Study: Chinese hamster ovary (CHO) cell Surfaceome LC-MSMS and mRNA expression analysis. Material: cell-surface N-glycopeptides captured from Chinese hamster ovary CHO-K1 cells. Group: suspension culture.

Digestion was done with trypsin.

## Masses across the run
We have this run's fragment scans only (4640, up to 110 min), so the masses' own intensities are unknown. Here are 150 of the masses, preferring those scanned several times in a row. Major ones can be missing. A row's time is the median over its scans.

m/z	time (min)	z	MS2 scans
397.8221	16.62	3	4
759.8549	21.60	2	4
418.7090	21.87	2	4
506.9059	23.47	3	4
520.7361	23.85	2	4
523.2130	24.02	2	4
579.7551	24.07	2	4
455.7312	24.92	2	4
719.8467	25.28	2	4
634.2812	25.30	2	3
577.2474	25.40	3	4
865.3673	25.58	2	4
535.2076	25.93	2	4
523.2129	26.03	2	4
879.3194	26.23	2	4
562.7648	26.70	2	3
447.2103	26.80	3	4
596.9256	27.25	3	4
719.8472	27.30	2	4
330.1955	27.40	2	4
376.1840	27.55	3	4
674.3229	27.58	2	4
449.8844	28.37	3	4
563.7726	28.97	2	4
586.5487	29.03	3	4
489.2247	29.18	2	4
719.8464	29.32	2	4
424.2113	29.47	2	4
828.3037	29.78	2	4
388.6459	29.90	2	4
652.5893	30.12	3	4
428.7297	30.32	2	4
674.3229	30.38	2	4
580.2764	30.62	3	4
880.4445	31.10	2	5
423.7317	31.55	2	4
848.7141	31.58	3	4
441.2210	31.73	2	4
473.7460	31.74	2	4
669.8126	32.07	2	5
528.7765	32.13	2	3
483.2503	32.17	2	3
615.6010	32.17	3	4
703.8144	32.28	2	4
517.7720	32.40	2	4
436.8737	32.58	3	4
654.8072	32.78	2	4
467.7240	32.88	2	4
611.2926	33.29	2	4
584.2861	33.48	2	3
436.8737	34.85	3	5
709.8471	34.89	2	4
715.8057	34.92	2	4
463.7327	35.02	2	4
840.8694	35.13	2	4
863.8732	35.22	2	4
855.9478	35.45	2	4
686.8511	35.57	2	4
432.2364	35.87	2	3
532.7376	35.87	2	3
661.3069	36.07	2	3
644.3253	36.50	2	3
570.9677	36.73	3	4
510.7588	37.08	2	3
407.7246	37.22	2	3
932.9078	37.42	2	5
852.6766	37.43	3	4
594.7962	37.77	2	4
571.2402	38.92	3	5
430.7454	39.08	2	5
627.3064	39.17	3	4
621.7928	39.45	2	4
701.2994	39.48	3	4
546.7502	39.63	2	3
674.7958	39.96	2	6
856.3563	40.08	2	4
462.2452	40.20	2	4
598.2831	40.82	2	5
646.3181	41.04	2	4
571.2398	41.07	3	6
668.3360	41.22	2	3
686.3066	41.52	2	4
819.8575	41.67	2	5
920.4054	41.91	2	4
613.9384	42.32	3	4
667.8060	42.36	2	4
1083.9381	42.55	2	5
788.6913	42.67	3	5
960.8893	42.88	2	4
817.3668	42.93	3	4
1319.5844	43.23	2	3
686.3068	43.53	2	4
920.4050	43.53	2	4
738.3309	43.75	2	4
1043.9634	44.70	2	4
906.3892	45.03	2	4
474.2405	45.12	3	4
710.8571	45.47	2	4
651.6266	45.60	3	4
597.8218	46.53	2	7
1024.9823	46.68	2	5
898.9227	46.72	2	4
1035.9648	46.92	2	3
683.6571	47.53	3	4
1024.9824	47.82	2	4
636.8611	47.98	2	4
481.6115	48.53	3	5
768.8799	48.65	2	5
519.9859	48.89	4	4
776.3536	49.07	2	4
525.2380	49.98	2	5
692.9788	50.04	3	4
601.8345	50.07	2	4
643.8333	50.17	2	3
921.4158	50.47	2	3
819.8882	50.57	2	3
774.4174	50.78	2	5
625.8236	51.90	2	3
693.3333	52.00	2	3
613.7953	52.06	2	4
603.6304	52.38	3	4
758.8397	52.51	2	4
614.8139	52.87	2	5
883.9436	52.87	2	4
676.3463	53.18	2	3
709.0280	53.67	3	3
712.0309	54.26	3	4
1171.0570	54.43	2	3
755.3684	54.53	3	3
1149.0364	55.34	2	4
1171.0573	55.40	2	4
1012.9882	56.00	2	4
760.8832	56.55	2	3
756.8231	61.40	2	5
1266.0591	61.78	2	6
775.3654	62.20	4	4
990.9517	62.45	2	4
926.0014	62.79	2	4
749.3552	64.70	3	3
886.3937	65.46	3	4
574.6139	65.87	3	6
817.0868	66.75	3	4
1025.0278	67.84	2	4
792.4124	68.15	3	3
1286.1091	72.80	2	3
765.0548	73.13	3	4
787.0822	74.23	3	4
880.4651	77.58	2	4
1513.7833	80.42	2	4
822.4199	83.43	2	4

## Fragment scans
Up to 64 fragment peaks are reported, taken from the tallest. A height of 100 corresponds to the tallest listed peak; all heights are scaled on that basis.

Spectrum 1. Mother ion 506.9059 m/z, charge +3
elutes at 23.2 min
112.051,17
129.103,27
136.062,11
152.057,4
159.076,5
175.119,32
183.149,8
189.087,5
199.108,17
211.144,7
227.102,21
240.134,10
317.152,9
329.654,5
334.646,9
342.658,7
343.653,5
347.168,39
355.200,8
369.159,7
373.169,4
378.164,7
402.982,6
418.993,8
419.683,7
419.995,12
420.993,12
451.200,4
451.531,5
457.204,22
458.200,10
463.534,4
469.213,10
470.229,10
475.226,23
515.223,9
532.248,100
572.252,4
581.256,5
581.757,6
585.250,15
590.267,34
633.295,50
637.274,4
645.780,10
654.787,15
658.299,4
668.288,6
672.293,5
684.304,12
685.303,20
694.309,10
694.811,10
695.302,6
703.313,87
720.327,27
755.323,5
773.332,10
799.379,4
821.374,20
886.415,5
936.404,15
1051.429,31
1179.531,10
Candidate: IPEKN[Deamidated]DTSTGQGDR
Conf.: very high
Explained peaks: 532.248 [y5], 703.313 [y13^2], 633.295 [y6], 347.168 [y3], 590.267 [y11^2], 175.119 [y1], 1051.429 [y10], 720.327 [y7], 475.226 [y4], 227.102 [int PE], 821.374 [y8], 199.108 [int PE-CO], 936.404 [y9], 585.250 [int PEKN[Deamidated]D], 654.787 [y12^2], 694.811 [y13-H2O^2 13C], 694.309 [y13-H2O^2], 645.780 [y12-H2O^2], 469.213 [y13^3], 1179.531 [y11], 458.200 [y4-NH3], 515.223 [y5-NH3], 317.152 [y6^2], 355.200 [int PEK], 183.149 [a2], 211.144 [b2], 581.757 [y11-NH3^2], 189.087 [int TS], 159.076 [int TG], 886.415 [b8], 581.256 [y11-H2O^2], 799.379 [b7], 373.169 [int EKN[Deamidated]]

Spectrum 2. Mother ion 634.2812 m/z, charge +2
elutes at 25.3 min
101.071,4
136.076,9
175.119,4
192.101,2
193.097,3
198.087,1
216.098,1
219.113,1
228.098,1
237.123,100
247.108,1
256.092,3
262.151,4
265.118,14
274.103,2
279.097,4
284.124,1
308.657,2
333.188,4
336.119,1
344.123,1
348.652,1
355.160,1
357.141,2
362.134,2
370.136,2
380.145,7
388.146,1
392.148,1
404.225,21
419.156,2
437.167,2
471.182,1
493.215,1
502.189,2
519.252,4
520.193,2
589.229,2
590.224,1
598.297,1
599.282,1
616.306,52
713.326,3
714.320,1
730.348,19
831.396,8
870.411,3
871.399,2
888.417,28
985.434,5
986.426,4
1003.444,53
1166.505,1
Candidate: TYN[Deamidated]GTNPDAASR
Conf.: very high
Explained peaks: 237.123 [a2], 1003.444 [y10], 616.306 [y6], 888.417 [y9], 404.225 [y4], 730.348 [y7], 265.118 [b2], 136.076 [Y immonium], 831.396 [y8], 380.145 [b3], 985.434 [y10-H2O], 986.426 [y10-NH3], 279.097 [int YN[Deamidated]], 519.252 [y5], 175.119 [y1], 333.188 [y3], 262.151 [y2], 870.411 [y9-H2O], 256.092 [int N[Deamidated]GT-H2O], 713.326 [y7-NH3], 308.657 [y6^2], 362.134 [b3-H2O], 419.156 [b4-H2O], 437.167 [b4], 274.103 [int N[Deamidated]GT], 493.215 [y10-H2O^2], 599.282 [y6-NH3], 216.098 [int TN], 1166.505 [y11], 284.124 [int PDA], 336.119 [int YN[Deamidated]G], 247.108 [b2-H2O], 388.146 [int N[Deamidated]GTN], 598.297 [y6-H2O], 198.087 [int TN-H2O], 355.160 [int PDAA]

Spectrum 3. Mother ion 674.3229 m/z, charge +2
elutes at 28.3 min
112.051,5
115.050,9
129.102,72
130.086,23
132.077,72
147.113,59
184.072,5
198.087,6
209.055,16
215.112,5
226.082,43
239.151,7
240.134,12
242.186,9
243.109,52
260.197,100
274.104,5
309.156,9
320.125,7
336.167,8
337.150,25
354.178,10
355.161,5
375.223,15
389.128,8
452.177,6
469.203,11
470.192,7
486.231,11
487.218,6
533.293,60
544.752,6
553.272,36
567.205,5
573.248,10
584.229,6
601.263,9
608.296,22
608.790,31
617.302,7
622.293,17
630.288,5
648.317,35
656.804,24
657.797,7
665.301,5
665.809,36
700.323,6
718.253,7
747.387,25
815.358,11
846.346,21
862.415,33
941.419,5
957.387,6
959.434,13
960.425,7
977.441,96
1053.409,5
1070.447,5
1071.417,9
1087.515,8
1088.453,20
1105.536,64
Candidate: NQKDDVN[Deamidated]GTDLK
Conf.: very high
Explained peaks: 260.197 [y2], 977.441 [y9], 129.102 [y1-H2O], 1105.536 [y10], 533.293 [y5], 147.113 [y1], 243.109 [b2], 226.082 [b2-NH3], 665.809 [prec-NH3^2], 553.272 [y10^2], 648.317 [y6], 862.415 [y8], 608.790 [y11-NH3^2], 747.387 [y7], 130.086 [y1-NH3], 608.296 [y11-H2O^2], 1088.453 [b10], 375.223 [y3], 959.434 [y9-H2O], 486.231 [b4], 815.358 [b7], 469.203 [b4-NH3], 354.178 [b3-NH3], 242.186 [y2-H2O], 601.263 [b5], 1071.417 [b10-NH3], 389.128 [int N[Deamidated]GTD], 617.302 [y11^2], 584.229 [b5-NH3], 487.218 [b9^2], 700.323 [b6], 215.112 [a2], 274.104 [int N[Deamidated]GT], 1070.447 [b10-H2O]

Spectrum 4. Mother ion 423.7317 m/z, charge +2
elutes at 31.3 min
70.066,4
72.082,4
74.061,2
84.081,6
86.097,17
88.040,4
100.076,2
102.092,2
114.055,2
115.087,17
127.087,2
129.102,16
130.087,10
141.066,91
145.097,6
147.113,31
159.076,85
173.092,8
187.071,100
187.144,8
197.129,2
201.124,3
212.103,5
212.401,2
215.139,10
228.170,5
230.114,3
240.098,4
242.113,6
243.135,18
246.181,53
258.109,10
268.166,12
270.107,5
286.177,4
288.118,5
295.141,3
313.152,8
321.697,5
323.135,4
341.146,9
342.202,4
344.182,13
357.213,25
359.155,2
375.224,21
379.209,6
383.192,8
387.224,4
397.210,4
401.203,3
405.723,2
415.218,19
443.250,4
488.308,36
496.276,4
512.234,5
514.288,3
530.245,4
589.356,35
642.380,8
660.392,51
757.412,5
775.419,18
Candidate: AN[Deamidated]ATIEVK
Conf.: very high
Explained peaks: 187.071 [b2], 159.076 [a2], 246.181 [y2], 660.392 [y6], 488.308 [y4], 589.356 [y5], 147.113 [y1], 357.213 [y3-H2O], 375.224 [y3], 415.218 [prec-NH3^2], 775.419 [y7], 243.135 [int IE], 86.097 [L/I immonium], 129.102 [y1-H2O], 344.182 [int TIE], 215.139 [int TI], 258.109 [b3], 130.087 [y1-NH3], 341.146 [b4-H2O], 173.092 [int AT], 187.144 [int TI-CO], 642.380 [y6-H2O], 145.097 [int AT-CO], 379.209 [y7-H2O^2], 84.081 [K-NH3 immonium], 288.118 [int N[Deamidated]AT], 270.107 [int N[Deamidated]AT-H2O], 228.170 [y2-H2O], 321.697 [y6-H2O^2], 757.412 [y7-H2O], 342.202 [int IEV], 286.177 [y5-H2O^2], 443.250 [int TIEV], 240.098 [b3-H2O], 72.082 [V immonium], 401.203 [int N[Deamidated]ATI], 230.114 [a3], 359.155 [b4], 197.129 [int TI-H2O], 74.061 [T immonium]

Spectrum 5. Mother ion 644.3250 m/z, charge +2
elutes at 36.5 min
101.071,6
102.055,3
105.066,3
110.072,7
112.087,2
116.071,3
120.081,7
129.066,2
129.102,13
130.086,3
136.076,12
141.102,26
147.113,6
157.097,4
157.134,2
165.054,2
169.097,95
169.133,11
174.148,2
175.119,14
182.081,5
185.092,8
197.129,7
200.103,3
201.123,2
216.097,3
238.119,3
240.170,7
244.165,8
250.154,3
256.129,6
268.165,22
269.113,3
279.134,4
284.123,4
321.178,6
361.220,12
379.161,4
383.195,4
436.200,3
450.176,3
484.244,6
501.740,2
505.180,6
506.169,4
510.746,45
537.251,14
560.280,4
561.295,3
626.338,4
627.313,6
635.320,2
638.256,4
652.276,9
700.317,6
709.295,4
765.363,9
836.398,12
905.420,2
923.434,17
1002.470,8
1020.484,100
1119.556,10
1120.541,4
Candidate: APVPSALDTN[Deamidated]SSK
Conf.: very high
Explained peaks: 1020.484 [y10], 169.097 [b2], 510.746 [y10^2], 141.102 [a2], 268.165 [b3], 923.434 [y9], 537.251 [y5], 129.102 [y1-H2O], 836.398 [y8], 169.133 [int PV-CO], 1119.556 [y11], 652.276 [y6], 765.363 [y7], 185.092 [int PS], 1002.470 [y10-H2O], 240.170 [a3], 197.129 [int PV], 147.113 [y1], 321.178 [y3], 256.129 [int PSA], 157.097 [int PS-CO], 560.280 [y11^2], 130.086 [y1-NH3], 436.200 [y4], 250.154 [b3-H2O], 238.119 [int PSA-H2O], 905.420 [y9-H2O], 501.740 [y10-H2O^2], 635.320 [prec-H2O^2]

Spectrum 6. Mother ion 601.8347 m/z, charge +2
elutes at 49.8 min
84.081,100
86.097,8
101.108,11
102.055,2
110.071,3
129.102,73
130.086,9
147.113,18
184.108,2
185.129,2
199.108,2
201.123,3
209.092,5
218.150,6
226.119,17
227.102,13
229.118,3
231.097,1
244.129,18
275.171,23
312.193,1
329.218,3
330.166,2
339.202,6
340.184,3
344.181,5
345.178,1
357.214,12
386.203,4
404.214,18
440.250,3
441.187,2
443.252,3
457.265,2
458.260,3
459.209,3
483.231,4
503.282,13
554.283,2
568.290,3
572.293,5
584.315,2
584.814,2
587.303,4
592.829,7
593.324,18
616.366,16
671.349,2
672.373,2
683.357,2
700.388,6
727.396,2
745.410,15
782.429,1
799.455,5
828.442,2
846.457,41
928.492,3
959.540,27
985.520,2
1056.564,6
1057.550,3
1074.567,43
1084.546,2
Candidate: KN[Deamidated]ITELVEGAK
Conf.: very high
Explained peaks: 84.081 [K-NH3 immonium], 129.102 [y1-H2O], 1074.567 [y10], 846.457 [y8], 959.540 [y9], 275.171 [y3], 147.113 [y1], 404.214 [y4], 244.129 [b2], 593.324 [prec-NH3^2], 226.119 [b2-H2O], 616.366 [y6], 745.410 [y7], 227.102 [b2-NH3], 503.282 [y5], 357.214 [b3], 101.108 [a1], 130.086 [y1-NH3], 86.097 [L/I immonium], 592.829 [prec-H2O^2], 339.202 [b3-H2O], 700.388 [b6], 218.150 [y2], 1056.564 [b10], 344.181 [int ITE], 799.455 [b7], 386.203 [y4-H2O], 587.303 [b5], 459.209 [int N[Deamidated]ITE], 440.250 [b4-H2O], 928.492 [b8], 1057.550 [y10-NH3], 329.218 [a3], 340.184 [b3-NH3], 443.252 [int TELV], 201.123 [y2-NH3], 229.118 [int N[Deamidated]I], 458.260 [b4], 985.520 [b9], 727.396 [y7-H2O], 457.265 [int ITEL], 828.442 [y8-H2O], 683.357 [b6-NH3], 102.055 [E immonium], 330.166 [int N[Deamidated]IT], 231.097 [int TE], 782.429 [b7-NH3]

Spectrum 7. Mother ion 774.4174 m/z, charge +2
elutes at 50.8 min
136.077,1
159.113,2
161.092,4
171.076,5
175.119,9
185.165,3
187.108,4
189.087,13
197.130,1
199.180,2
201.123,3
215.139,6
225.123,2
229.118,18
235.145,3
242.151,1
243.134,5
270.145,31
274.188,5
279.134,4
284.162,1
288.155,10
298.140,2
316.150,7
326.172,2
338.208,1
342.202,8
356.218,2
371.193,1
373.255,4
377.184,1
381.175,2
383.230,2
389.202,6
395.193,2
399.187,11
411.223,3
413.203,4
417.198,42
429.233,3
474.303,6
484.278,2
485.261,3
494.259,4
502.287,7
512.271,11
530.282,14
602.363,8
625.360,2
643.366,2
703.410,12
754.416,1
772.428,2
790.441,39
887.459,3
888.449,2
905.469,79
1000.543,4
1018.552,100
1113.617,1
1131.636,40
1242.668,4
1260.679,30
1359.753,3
Candidate: TSVEIIN[Deamidated]STQTVVR
Conf.: very high
Explained peaks: 1018.552 [y9], 905.469 [y8], 417.198 [b4], 1131.636 [y10], 790.441 [y7], 270.145 [b3-H2O], 1260.679 [y11], 229.118 [int VE], 530.282 [b5], 189.087 [b2], 703.410 [y6], 399.187 [b4-H2O], 512.271 [b5-H2O], 288.155 [b3], 175.119 [y1], 342.202 [int VEI], 602.363 [y5], 502.287 [a5], 316.150 [int SVE], 389.202 [a4], 474.303 [y4], 215.139 [int EI-CO], 274.188 [y2], 243.134 [int EI], 171.076 [b2-H2O], 1242.668 [y11-H2O], 161.092 [a2], 1000.543 [y9-H2O], 187.108 [int SV], 373.255 [y3], 429.233 [int SVEI], 887.459 [y8-H2O], 201.123 [int TV], 1359.753 [y12], 356.218 [int EII], 159.113 [int SV-CO], 225.123 [int EI-H2O], 888.449 [y8-NH3], 298.140 [int SVE-H2O], 625.360 [b6-H2O], 643.366 [b6], 772.428 [y7-H2O], 338.208 [int EII-H2O], 1113.617 [y10-H2O]

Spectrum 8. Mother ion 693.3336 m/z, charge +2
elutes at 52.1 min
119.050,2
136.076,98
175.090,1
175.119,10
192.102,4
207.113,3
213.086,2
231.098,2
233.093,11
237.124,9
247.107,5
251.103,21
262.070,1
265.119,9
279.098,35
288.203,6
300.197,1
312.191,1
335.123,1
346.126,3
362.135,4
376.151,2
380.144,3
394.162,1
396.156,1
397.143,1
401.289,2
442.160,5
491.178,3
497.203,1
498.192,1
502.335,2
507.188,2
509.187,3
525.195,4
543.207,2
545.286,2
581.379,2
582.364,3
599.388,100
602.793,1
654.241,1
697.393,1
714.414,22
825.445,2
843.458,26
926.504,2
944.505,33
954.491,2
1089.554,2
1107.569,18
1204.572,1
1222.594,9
Candidate: YN[Deamidated]YTEDPTILR
Conf.: very high
Explained peaks: 599.388 [y5], 136.076 [Y immonium], 279.098 [b2], 944.505 [y8], 843.458 [y7], 714.414 [y6], 251.103 [a2], 1107.569 [y9], 175.119 [y1], 237.124 [int YT-CO], 1222.594 [y10], 265.119 [int YT], 288.203 [y2], 442.160 [b3], 247.107 [int YT-H2O], 525.195 [b4-H2O], 362.135 [int N[Deamidated]YT-H2O], 509.187 [int N[Deamidated]YTE], 346.126 [int TED], 380.144 [int N[Deamidated]YT], 582.364 [y5-NH3], 543.207 [b4], 545.286 [y9-H2O^2], 502.335 [y4], 825.445 [y7-H2O], 401.289 [y3], 376.151 [int YTE-H2O], 231.098 [int TE], 581.379 [y5-H2O], 1089.554 [y9-H2O], 213.086 [int DP], 300.197 [y5^2], 654.241 [b5-H2O], 394.162 [int YTE], 312.191 [int PTI], 602.793 [y10-H2O^2], 697.393 [y6-NH3], 262.070 [b2-NH3]

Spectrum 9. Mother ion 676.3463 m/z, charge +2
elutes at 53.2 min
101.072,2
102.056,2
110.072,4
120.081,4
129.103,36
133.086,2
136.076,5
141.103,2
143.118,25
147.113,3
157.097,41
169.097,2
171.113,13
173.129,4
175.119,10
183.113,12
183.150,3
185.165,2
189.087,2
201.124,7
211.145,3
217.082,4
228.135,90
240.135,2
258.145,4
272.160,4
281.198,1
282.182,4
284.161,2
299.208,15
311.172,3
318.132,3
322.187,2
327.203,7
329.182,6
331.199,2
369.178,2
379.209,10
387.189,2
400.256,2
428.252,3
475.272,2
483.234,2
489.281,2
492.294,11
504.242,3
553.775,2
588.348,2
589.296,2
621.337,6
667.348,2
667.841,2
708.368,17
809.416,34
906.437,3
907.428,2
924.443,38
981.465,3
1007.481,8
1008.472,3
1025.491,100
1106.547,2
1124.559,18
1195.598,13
Candidate: GVAVTN[Deamidated]TSELGFR
Conf.: very high
Explained peaks: 1025.491 [y9], 228.135 [b3], 157.097 [b2], 924.443 [y8], 129.103 [a2], 809.416 [y7], 143.118 [int VA-CO], 1124.559 [y10], 708.368 [y6], 299.208 [a4], 1195.598 [y11], 171.113 [int VA], 183.113 [int VT-H2O], 492.294 [y4], 379.209 [y3], 175.119 [y1], 1007.481 [y9-H2O], 327.203 [b4], 201.124 [int VT], 621.337 [y5], 217.082 [int TN[Deamidated]], 173.129 [int VT-CO], 272.160 [int AVT], 120.081 [F immonium], 1008.472 [y9-NH3], 504.242 [y9-H2O^2], 428.252 [b5], 906.437 [y8-H2O], 318.132 [int TN[Deamidated]T], 667.348 [prec-H2O^2], 322.187 [y2], 1106.547 [y10-H2O], 589.296 [y11-H2O^2], 475.272 [y4-NH3], 102.056 [E immonium], 553.775 [y10-H2O^2], 387.189 [int AVTN[Deamidated]], 667.841 [prec-NH3^2], 400.256 [a5], 189.087 [int TS]

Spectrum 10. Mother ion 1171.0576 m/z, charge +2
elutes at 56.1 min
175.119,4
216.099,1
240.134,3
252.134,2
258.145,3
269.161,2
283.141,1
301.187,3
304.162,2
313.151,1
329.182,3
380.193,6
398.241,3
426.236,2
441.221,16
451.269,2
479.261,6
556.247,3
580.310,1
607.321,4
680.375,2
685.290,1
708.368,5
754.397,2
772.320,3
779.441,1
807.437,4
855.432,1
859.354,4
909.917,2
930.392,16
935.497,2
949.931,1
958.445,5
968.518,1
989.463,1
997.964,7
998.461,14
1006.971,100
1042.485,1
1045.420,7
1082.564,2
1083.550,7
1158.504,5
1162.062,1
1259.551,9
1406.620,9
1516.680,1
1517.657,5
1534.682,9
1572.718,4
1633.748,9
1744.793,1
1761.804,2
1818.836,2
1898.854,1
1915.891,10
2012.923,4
Candidate: LSGAPPGQVQFTLN[Deamidated]ASSEDHER
Conf.: very high
Explained peaks: 1006.971 [y18^2], 930.392 [y8], 441.221 [y3], 998.461 [y18-NH3^2], 1915.891 [y17], 1534.682 [y13], 1406.620 [y12], 1259.551 [y11], 1633.748 [y14], 997.964 [y18-H2O^2], 1045.420 [y9], 479.261 [int PPGQV], 380.193 [int PPGQ], 958.445 [y17^2], 1158.504 [y10], 708.368 [b8], 1517.657 [y13-NH3], 859.354 [y7], 2012.923 [y18], 607.321 [int PPGQVQ], 807.437 [b9], 175.119 [y1], 556.247 [y4], 240.134 [b3-H2O], 301.187 [a4], 258.145 [b3], 772.320 [y6], 398.241 [a5], 329.182 [b4], 1818.836 [y16], 426.236 [b5], 935.497 [b10], 304.162 [y2], 680.375 [a8], 909.917 [y16^2], 252.134 [int PPG], 1761.804 [y15], 1082.564 [b11], 283.141 [int PGQ], 779.441 [a9], 1516.680 [y13-H2O], 1162.062 [prec-H2O^2], 580.310 [b7], 313.151 [int SGAP], 1898.854 [y17-NH3], 1042.485 [y19^2], 1744.793 [y15-NH3], 685.290 [y5], 216.099 [int SGA], 949.931 [y17-NH3^2]

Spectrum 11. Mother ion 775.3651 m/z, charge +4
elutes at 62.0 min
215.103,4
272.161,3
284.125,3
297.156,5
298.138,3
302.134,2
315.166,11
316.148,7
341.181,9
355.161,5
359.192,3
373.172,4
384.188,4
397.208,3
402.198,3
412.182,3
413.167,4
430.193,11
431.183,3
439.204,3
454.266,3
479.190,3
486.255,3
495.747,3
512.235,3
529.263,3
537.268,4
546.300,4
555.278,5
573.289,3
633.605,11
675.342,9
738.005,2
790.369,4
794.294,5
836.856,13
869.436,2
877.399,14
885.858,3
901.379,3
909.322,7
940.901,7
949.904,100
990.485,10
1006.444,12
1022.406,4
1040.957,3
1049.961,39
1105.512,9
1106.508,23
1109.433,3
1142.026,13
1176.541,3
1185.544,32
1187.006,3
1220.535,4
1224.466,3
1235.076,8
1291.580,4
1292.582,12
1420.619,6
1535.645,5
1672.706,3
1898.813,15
Candidate: TVNSLN[Deamidated]VSAISIPEHDEADDISDENREK
Conf.: very high
Explained peaks: 949.904 [y16^2], 1049.961 [y18^2], 1185.544 [y21^2], 1106.508 [y19^2], 1898.813 [y16], 877.399 [y7], 1142.026 [y20^2], 836.856 [y14^2], 1292.582 [y23^2], 1006.444 [y17^2], 430.193 [int NSLN[Deamidated]], 315.166 [b3], 633.605 [y16^3], 990.485 [y8], 1105.512 [y9], 675.342 [y5], 1235.076 [y22^2], 940.901 [y16-H2O^2], 316.148 [int SLN[Deamidated]], 1420.619 [y12], 1535.645 [y13], 297.156 [b3-H2O], 790.369 [y6], 546.300 [y4], 384.188 [b4-H2O], 1291.580 [y11], 1220.535 [y10], 215.103 [int N[Deamidated]V], 373.172 [int N[Deamidated]VSA], 272.161 [int SAI], 402.198 [b4], 479.190 [int PEHD], 284.125 [int N[Deamidated]VS-H2O], 439.204 [y7^2], 495.747 [y8^2], 298.138 [b3-NH3], 1040.957 [y18-H2O^2], 1176.541 [y21-H2O^2], 1672.706 [y14], 359.192 [int SAIS], 901.379 [y15^2], 738.005 [y19^3], 302.134 [int N[Deamidated]VS], 869.436 [b9-H2O]

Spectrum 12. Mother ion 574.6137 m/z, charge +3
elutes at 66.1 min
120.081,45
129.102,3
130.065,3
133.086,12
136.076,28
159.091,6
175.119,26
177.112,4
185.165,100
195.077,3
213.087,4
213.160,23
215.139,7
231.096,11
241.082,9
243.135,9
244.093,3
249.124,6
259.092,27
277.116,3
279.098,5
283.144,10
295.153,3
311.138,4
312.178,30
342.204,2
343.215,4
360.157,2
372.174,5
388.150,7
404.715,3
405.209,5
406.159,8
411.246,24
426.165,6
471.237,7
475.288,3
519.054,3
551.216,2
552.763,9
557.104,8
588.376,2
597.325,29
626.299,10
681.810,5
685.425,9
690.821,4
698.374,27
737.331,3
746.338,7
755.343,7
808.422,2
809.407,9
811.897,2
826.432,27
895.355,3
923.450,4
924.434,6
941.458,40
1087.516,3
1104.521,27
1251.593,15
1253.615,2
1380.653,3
Candidate: VIEEFYN[Deamidated]QTWVHR
Conf.: very high
Explained peaks: 185.165 [a2], 120.081 [F immonium], 941.458 [y7], 312.178 [y2], 597.325 [y4], 136.076 [Y immonium], 826.432 [y6], 1104.521 [y8], 698.374 [y5], 259.092 [int EE], 175.119 [y1], 411.246 [y3], 213.160 [b2], 1251.593 [y9], 231.096 [int EE-CO], 626.299 [y9^2], 283.144 [int FY-CO], 809.407 [y6-NH3], 552.763 [y8^2], 243.135 [int IE], 241.082 [int EE-H2O], 406.159 [int EEF], 746.338 [y11-H2O^2], 388.150 [int EEF-H2O], 215.139 [int IE-CO], 755.343 [y11^2], 426.165 [int FYN[Deamidated]], 249.124 [int EF-CO], 924.434 [y7-NH3], 159.091 [W immonium], 372.174 [int IEE], 405.209 [y6-NH3^2], 681.810 [y10-H2O^2], 279.098 [int YN[Deamidated]], 690.821 [y10^2], 311.138 [int FY], 923.450 [y7-H2O], 277.116 [int EF], 295.153 [y2-NH3], 404.715 [y6-H2O^2], 244.093 [int N[Deamidated]Q], 808.422 [y6-H2O], 342.204 [b3]

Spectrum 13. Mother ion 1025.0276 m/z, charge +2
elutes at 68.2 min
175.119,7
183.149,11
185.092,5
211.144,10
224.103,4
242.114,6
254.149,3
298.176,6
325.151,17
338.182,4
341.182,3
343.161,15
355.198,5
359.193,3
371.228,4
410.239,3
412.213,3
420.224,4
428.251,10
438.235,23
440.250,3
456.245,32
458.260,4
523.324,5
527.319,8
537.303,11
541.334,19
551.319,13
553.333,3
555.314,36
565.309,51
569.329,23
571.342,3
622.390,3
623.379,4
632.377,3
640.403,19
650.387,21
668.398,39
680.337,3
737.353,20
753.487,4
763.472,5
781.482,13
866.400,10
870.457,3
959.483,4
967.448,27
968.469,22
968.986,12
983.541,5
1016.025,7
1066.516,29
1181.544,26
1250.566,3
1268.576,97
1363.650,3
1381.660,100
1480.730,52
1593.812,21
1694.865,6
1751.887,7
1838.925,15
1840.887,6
Candidate: LPSGTLVISN[Deamidated]VTEGDGGLYR
Conf.: very high
Explained peaks: 1381.660 [y13], 1268.576 [y12], 1480.730 [y14], 565.309 [y5], 668.398 [b7], 555.314 [int PSGTLV], 456.245 [b5], 1066.516 [y10], 967.448 [y9], 1181.544 [y11], 438.235 [b5-H2O], 569.329 [b6], 1593.812 [y15], 650.387 [b7-H2O], 737.353 [y7], 640.403 [a7], 541.334 [a6], 1838.925 [y18], 343.161 [int PSGT], 551.319 [b6-H2O], 781.482 [b8], 183.149 [a2], 866.400 [y8], 428.251 [a5], 211.144 [b2], 175.119 [y1], 1016.025 [prec-H2O^2], 1751.887 [y17], 242.114 [int PSG], 298.176 [b3], 1694.865 [y16], 983.541 [b10], 185.092 [int PS], 355.198 [b4], 763.472 [b8-H2O], 224.103 [int PSG-H2O], 371.228 [int GTLV], 753.487 [a8], 959.483 [y19-H2O^2], 338.182 [y2], 1363.650 [y13-H2O], 1250.566 [y12-H2O], 680.337 [y6], 359.193 [int SGTL]

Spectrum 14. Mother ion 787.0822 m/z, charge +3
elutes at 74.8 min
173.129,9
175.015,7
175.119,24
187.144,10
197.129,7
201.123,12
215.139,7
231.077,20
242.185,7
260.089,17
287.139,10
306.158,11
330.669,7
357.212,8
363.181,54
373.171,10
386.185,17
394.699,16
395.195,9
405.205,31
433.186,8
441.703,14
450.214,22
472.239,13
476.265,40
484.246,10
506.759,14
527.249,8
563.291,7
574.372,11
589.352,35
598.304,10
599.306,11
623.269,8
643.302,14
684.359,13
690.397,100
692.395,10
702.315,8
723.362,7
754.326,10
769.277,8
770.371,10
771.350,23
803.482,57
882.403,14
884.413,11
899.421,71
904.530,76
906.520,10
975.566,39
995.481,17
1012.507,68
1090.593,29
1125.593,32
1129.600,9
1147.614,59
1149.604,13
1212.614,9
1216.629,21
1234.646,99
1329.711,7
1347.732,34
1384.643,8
Candidate: KLDN[Deamidated]GNQQLLSGN[Deamidated]ATLTLIGMR
Conf.: high
Explained peaks: 690.397 [y6], 1234.646 [y12], 904.530 [y8], 899.421 [b8], 1012.507 [b9], 1147.614 [y11], 803.482 [y7], 363.181 [y3], 476.265 [y4], 975.566 [y9], 589.352 [y5], 1347.732 [y13], 1125.593 [b10], 1090.593 [y10], 175.119 [y1], 450.214 [b8^2], 1216.629 [y12-H2O], 260.089 [int SGN[Deamidated]], 995.481 [b9-NH3], 386.185 [b7^2], 506.759 [b9^2], 882.403 [b8-NH3], 643.302 [b6], 441.703 [b8-NH3^2], 472.239 [b4], 201.123 [int LS], 306.158 [y2], 598.304 [b11-NH3^2], 373.171 [int LSGN[Deamidated]], 770.371 [b15-NH3^2], 754.326 [b7-NH3], 187.144 [int TL-CO], 1212.614 [b11], 173.129 [int LS-CO], 1129.600 [y11-H2O], 357.212 [b3], 563.291 [b10^2], 215.139 [int TL], 1329.711 [y13-H2O], 197.129 [int TL-H2O], 242.185 [b2]

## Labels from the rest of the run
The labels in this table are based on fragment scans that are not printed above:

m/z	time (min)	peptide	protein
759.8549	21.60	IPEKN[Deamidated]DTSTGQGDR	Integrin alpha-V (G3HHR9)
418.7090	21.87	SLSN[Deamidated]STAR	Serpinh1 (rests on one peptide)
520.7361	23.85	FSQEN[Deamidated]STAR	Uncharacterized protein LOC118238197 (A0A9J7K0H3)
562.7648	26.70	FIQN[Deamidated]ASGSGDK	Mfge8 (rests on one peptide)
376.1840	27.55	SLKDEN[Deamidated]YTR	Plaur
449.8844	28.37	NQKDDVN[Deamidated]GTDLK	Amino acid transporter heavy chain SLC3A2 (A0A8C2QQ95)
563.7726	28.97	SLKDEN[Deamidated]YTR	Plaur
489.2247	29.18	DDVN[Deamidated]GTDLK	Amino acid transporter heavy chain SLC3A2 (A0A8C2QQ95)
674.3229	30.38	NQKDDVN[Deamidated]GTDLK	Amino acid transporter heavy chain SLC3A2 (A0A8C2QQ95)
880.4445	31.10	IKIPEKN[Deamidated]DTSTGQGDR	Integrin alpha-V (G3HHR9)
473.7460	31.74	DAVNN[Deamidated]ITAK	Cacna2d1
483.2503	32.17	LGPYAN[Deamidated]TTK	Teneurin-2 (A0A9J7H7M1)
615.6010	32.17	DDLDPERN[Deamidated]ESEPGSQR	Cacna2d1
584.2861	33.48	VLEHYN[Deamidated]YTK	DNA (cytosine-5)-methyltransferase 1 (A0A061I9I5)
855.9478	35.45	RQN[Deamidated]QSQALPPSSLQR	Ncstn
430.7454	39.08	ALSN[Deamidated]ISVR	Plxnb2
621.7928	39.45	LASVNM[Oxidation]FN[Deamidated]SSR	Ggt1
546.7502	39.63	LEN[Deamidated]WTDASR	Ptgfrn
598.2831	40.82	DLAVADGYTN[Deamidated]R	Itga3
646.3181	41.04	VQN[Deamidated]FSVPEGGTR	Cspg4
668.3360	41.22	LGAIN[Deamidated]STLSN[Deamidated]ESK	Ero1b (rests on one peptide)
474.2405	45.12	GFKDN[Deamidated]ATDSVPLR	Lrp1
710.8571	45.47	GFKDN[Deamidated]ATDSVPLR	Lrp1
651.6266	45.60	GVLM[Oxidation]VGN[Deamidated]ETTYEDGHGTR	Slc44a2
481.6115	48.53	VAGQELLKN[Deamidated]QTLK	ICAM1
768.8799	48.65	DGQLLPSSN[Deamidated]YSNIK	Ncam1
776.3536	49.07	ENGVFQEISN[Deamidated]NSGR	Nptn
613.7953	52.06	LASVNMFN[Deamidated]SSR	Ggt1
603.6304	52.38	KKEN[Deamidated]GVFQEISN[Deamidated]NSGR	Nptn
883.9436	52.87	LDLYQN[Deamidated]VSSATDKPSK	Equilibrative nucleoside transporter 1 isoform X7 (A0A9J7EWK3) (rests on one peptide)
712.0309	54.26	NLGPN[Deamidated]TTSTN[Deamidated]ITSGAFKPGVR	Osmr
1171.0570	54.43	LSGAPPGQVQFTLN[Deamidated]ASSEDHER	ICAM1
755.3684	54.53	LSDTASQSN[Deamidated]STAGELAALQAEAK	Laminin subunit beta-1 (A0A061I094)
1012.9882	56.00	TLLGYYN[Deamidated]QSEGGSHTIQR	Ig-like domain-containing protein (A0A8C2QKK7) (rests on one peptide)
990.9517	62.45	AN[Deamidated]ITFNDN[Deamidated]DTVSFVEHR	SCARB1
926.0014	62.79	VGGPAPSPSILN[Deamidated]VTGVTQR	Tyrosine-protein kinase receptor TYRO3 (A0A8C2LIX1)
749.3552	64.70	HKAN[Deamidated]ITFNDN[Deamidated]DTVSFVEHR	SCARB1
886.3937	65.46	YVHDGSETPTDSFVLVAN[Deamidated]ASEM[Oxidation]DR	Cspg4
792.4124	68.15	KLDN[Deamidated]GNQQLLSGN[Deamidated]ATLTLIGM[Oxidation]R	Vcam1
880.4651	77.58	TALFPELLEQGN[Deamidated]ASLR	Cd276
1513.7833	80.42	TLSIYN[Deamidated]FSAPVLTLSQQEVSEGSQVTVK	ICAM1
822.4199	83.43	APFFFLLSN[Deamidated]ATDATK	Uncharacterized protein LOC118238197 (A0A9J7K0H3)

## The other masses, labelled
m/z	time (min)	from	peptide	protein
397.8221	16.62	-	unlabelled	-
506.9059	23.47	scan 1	IPEKN[Deamidated]DTSTGQGDR	Integrin alpha-V (G3HHR9)
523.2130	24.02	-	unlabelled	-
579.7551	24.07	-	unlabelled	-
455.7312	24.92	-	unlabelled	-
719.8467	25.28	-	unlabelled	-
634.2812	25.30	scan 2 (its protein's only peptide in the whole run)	TYN[Deamidated]GTNPDAASR	Tetraspanin-3 (G3H0D6) (rests on one peptide)
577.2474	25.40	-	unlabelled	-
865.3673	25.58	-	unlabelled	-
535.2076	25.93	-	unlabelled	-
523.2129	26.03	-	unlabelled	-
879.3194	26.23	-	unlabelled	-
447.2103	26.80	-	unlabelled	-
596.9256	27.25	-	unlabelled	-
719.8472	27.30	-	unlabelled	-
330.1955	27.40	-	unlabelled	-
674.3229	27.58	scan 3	NQKDDVN[Deamidated]GTDLK	Amino acid transporter heavy chain SLC3A2 (A0A8C2QQ95)
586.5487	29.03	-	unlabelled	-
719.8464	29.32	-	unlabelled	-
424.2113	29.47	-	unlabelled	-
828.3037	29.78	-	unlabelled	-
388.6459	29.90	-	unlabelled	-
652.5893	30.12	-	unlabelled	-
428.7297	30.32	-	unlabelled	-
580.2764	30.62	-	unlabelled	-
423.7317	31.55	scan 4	AN[Deamidated]ATIEVK	Nptn
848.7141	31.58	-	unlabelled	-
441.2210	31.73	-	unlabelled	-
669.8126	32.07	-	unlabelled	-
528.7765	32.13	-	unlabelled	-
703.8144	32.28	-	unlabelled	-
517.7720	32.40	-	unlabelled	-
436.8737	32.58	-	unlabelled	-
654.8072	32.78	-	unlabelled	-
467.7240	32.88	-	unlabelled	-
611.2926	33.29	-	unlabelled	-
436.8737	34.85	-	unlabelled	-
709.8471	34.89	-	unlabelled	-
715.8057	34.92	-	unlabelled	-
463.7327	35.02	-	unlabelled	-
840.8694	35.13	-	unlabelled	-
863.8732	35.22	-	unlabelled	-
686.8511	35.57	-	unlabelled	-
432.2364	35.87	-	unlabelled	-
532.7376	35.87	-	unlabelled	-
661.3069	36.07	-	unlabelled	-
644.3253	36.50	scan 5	APVPSALDTN[Deamidated]SSK	Lgals3bp
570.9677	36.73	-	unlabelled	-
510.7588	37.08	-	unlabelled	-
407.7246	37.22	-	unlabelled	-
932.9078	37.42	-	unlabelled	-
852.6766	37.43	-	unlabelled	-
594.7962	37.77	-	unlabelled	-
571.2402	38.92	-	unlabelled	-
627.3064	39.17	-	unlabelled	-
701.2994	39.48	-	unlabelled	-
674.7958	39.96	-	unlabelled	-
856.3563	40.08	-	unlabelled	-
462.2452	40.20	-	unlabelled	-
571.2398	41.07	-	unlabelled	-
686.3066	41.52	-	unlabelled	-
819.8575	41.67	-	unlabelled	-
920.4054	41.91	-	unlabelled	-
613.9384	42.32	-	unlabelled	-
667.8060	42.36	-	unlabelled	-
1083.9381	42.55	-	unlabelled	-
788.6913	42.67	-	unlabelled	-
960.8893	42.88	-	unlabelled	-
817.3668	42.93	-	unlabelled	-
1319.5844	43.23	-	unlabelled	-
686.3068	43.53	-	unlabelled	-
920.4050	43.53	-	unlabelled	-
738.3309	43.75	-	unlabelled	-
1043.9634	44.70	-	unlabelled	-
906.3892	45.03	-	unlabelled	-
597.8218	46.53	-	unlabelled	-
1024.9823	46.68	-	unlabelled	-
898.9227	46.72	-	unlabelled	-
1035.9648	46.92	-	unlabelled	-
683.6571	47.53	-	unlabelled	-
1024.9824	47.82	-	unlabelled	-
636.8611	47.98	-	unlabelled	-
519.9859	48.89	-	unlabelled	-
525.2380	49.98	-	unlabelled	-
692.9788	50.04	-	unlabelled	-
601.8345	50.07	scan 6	KN[Deamidated]ITELVEGAK	Slc44a2
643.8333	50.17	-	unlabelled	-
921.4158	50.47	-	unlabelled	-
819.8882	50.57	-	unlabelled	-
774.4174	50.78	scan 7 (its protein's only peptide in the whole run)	TSVEIIN[Deamidated]STQTVVR	Slc30a1 (rests on one peptide)
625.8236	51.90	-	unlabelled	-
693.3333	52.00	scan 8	YN[Deamidated]YTEDPTILR	Plxna1
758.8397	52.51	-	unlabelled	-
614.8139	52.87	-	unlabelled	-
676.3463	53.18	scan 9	GVAVTN[Deamidated]TSELGFR	P2X purinoceptor (A0A8C2MXJ8)
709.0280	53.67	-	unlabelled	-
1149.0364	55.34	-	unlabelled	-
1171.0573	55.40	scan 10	LSGAPPGQVQFTLN[Deamidated]ASSEDHER	ICAM1
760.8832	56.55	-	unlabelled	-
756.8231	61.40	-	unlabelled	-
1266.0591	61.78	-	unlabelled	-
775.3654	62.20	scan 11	TVNSLN[Deamidated]VSAISIPEHDEADDISDENREK	Alcam
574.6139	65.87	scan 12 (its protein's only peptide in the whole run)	VIEEFYN[Deamidated]QTWVHR	GLUT-1 (rests on one peptide)
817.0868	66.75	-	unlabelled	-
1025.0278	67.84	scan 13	LPSGTLVISN[Deamidated]VTEGDGGLYR	Neo1
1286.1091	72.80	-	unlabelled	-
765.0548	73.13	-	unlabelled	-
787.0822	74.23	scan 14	KLDN[Deamidated]GNQQLLSGN[Deamidated]ATLTLIGMR	Vcam1

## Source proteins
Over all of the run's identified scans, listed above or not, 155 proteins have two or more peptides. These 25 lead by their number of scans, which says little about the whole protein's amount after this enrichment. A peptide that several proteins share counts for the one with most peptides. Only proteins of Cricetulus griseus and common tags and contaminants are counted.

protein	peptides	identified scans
Intercellular adhesion molecule 1 (ICAM1, Q9ERF7)	17	129
Basigin (BSG, Q99PA3)	6	80
CD44 antigen (Cd44, A0A9J7JM23)	3	79
Integrin alpha-V (I79_010178, G3HHR9)	4	55
Choline transporter-like protein (Slc44a2, A0A9J7GVS2)	6	41
CD166 antigen (Alcam, G3HRF8)	10	35
Amino acid transporter heavy chain SLC3A2 (A0A8C2QQ95)	7	35
Chondroitin sulfate proteoglycan 4 (Cspg4, A0A9J7JMH9)	5	29
Prostaglandin F2 receptor negative regulator (Ptgfrn, A0A9J7J584)	7	28
Neuroplastin (Nptn, A0A8C2M5G9)	4	28
Prolow-density lipoprotein receptor-related protein 1 (Lrp1, A0A8C2LX46)	11	26
Neural cell adhesion molecule 1 (Ncam1, A0A9J7FY26)	5	23
Plexin-B2 (Plxnb2, A0A8C2MRK5)	10	22
Uncharacterized protein LOC118238197 (LOC118238197, A0A9J7K0H3)	5	21
Integrin alpha 3 (Itga3, A0A8C2MSN1)	8	20
Cation-independent mannose-6-phosphate receptor (Igf2r, A0A8C2MX50)	7	19
Actin, cytoplasmic 1 (ACTB, P48975)	10	18
Vimentin (VIM, P48670)	9	17
Integrin alpha-5 (Itga5, A0A061IJ01)	7	17
Laminin subunit beta-1 (H671_5g13632, A0A061I094)	4	17
Cation-dependent mannose-6-phosphate receptor (M6pr, A0A8C2MCD2)	3	17
Hypoxia up-regulated protein 1 (HYOU1, Q60432)	6	16
Glutathione hydrolase (Ggt1, G3HY25)	4	16
Nicastrin (Ncstn, A0A8C2QG42)	7	15
Receptor-type tyrosine-protein phosphatase eta (A0A8C2QPF6)	4	15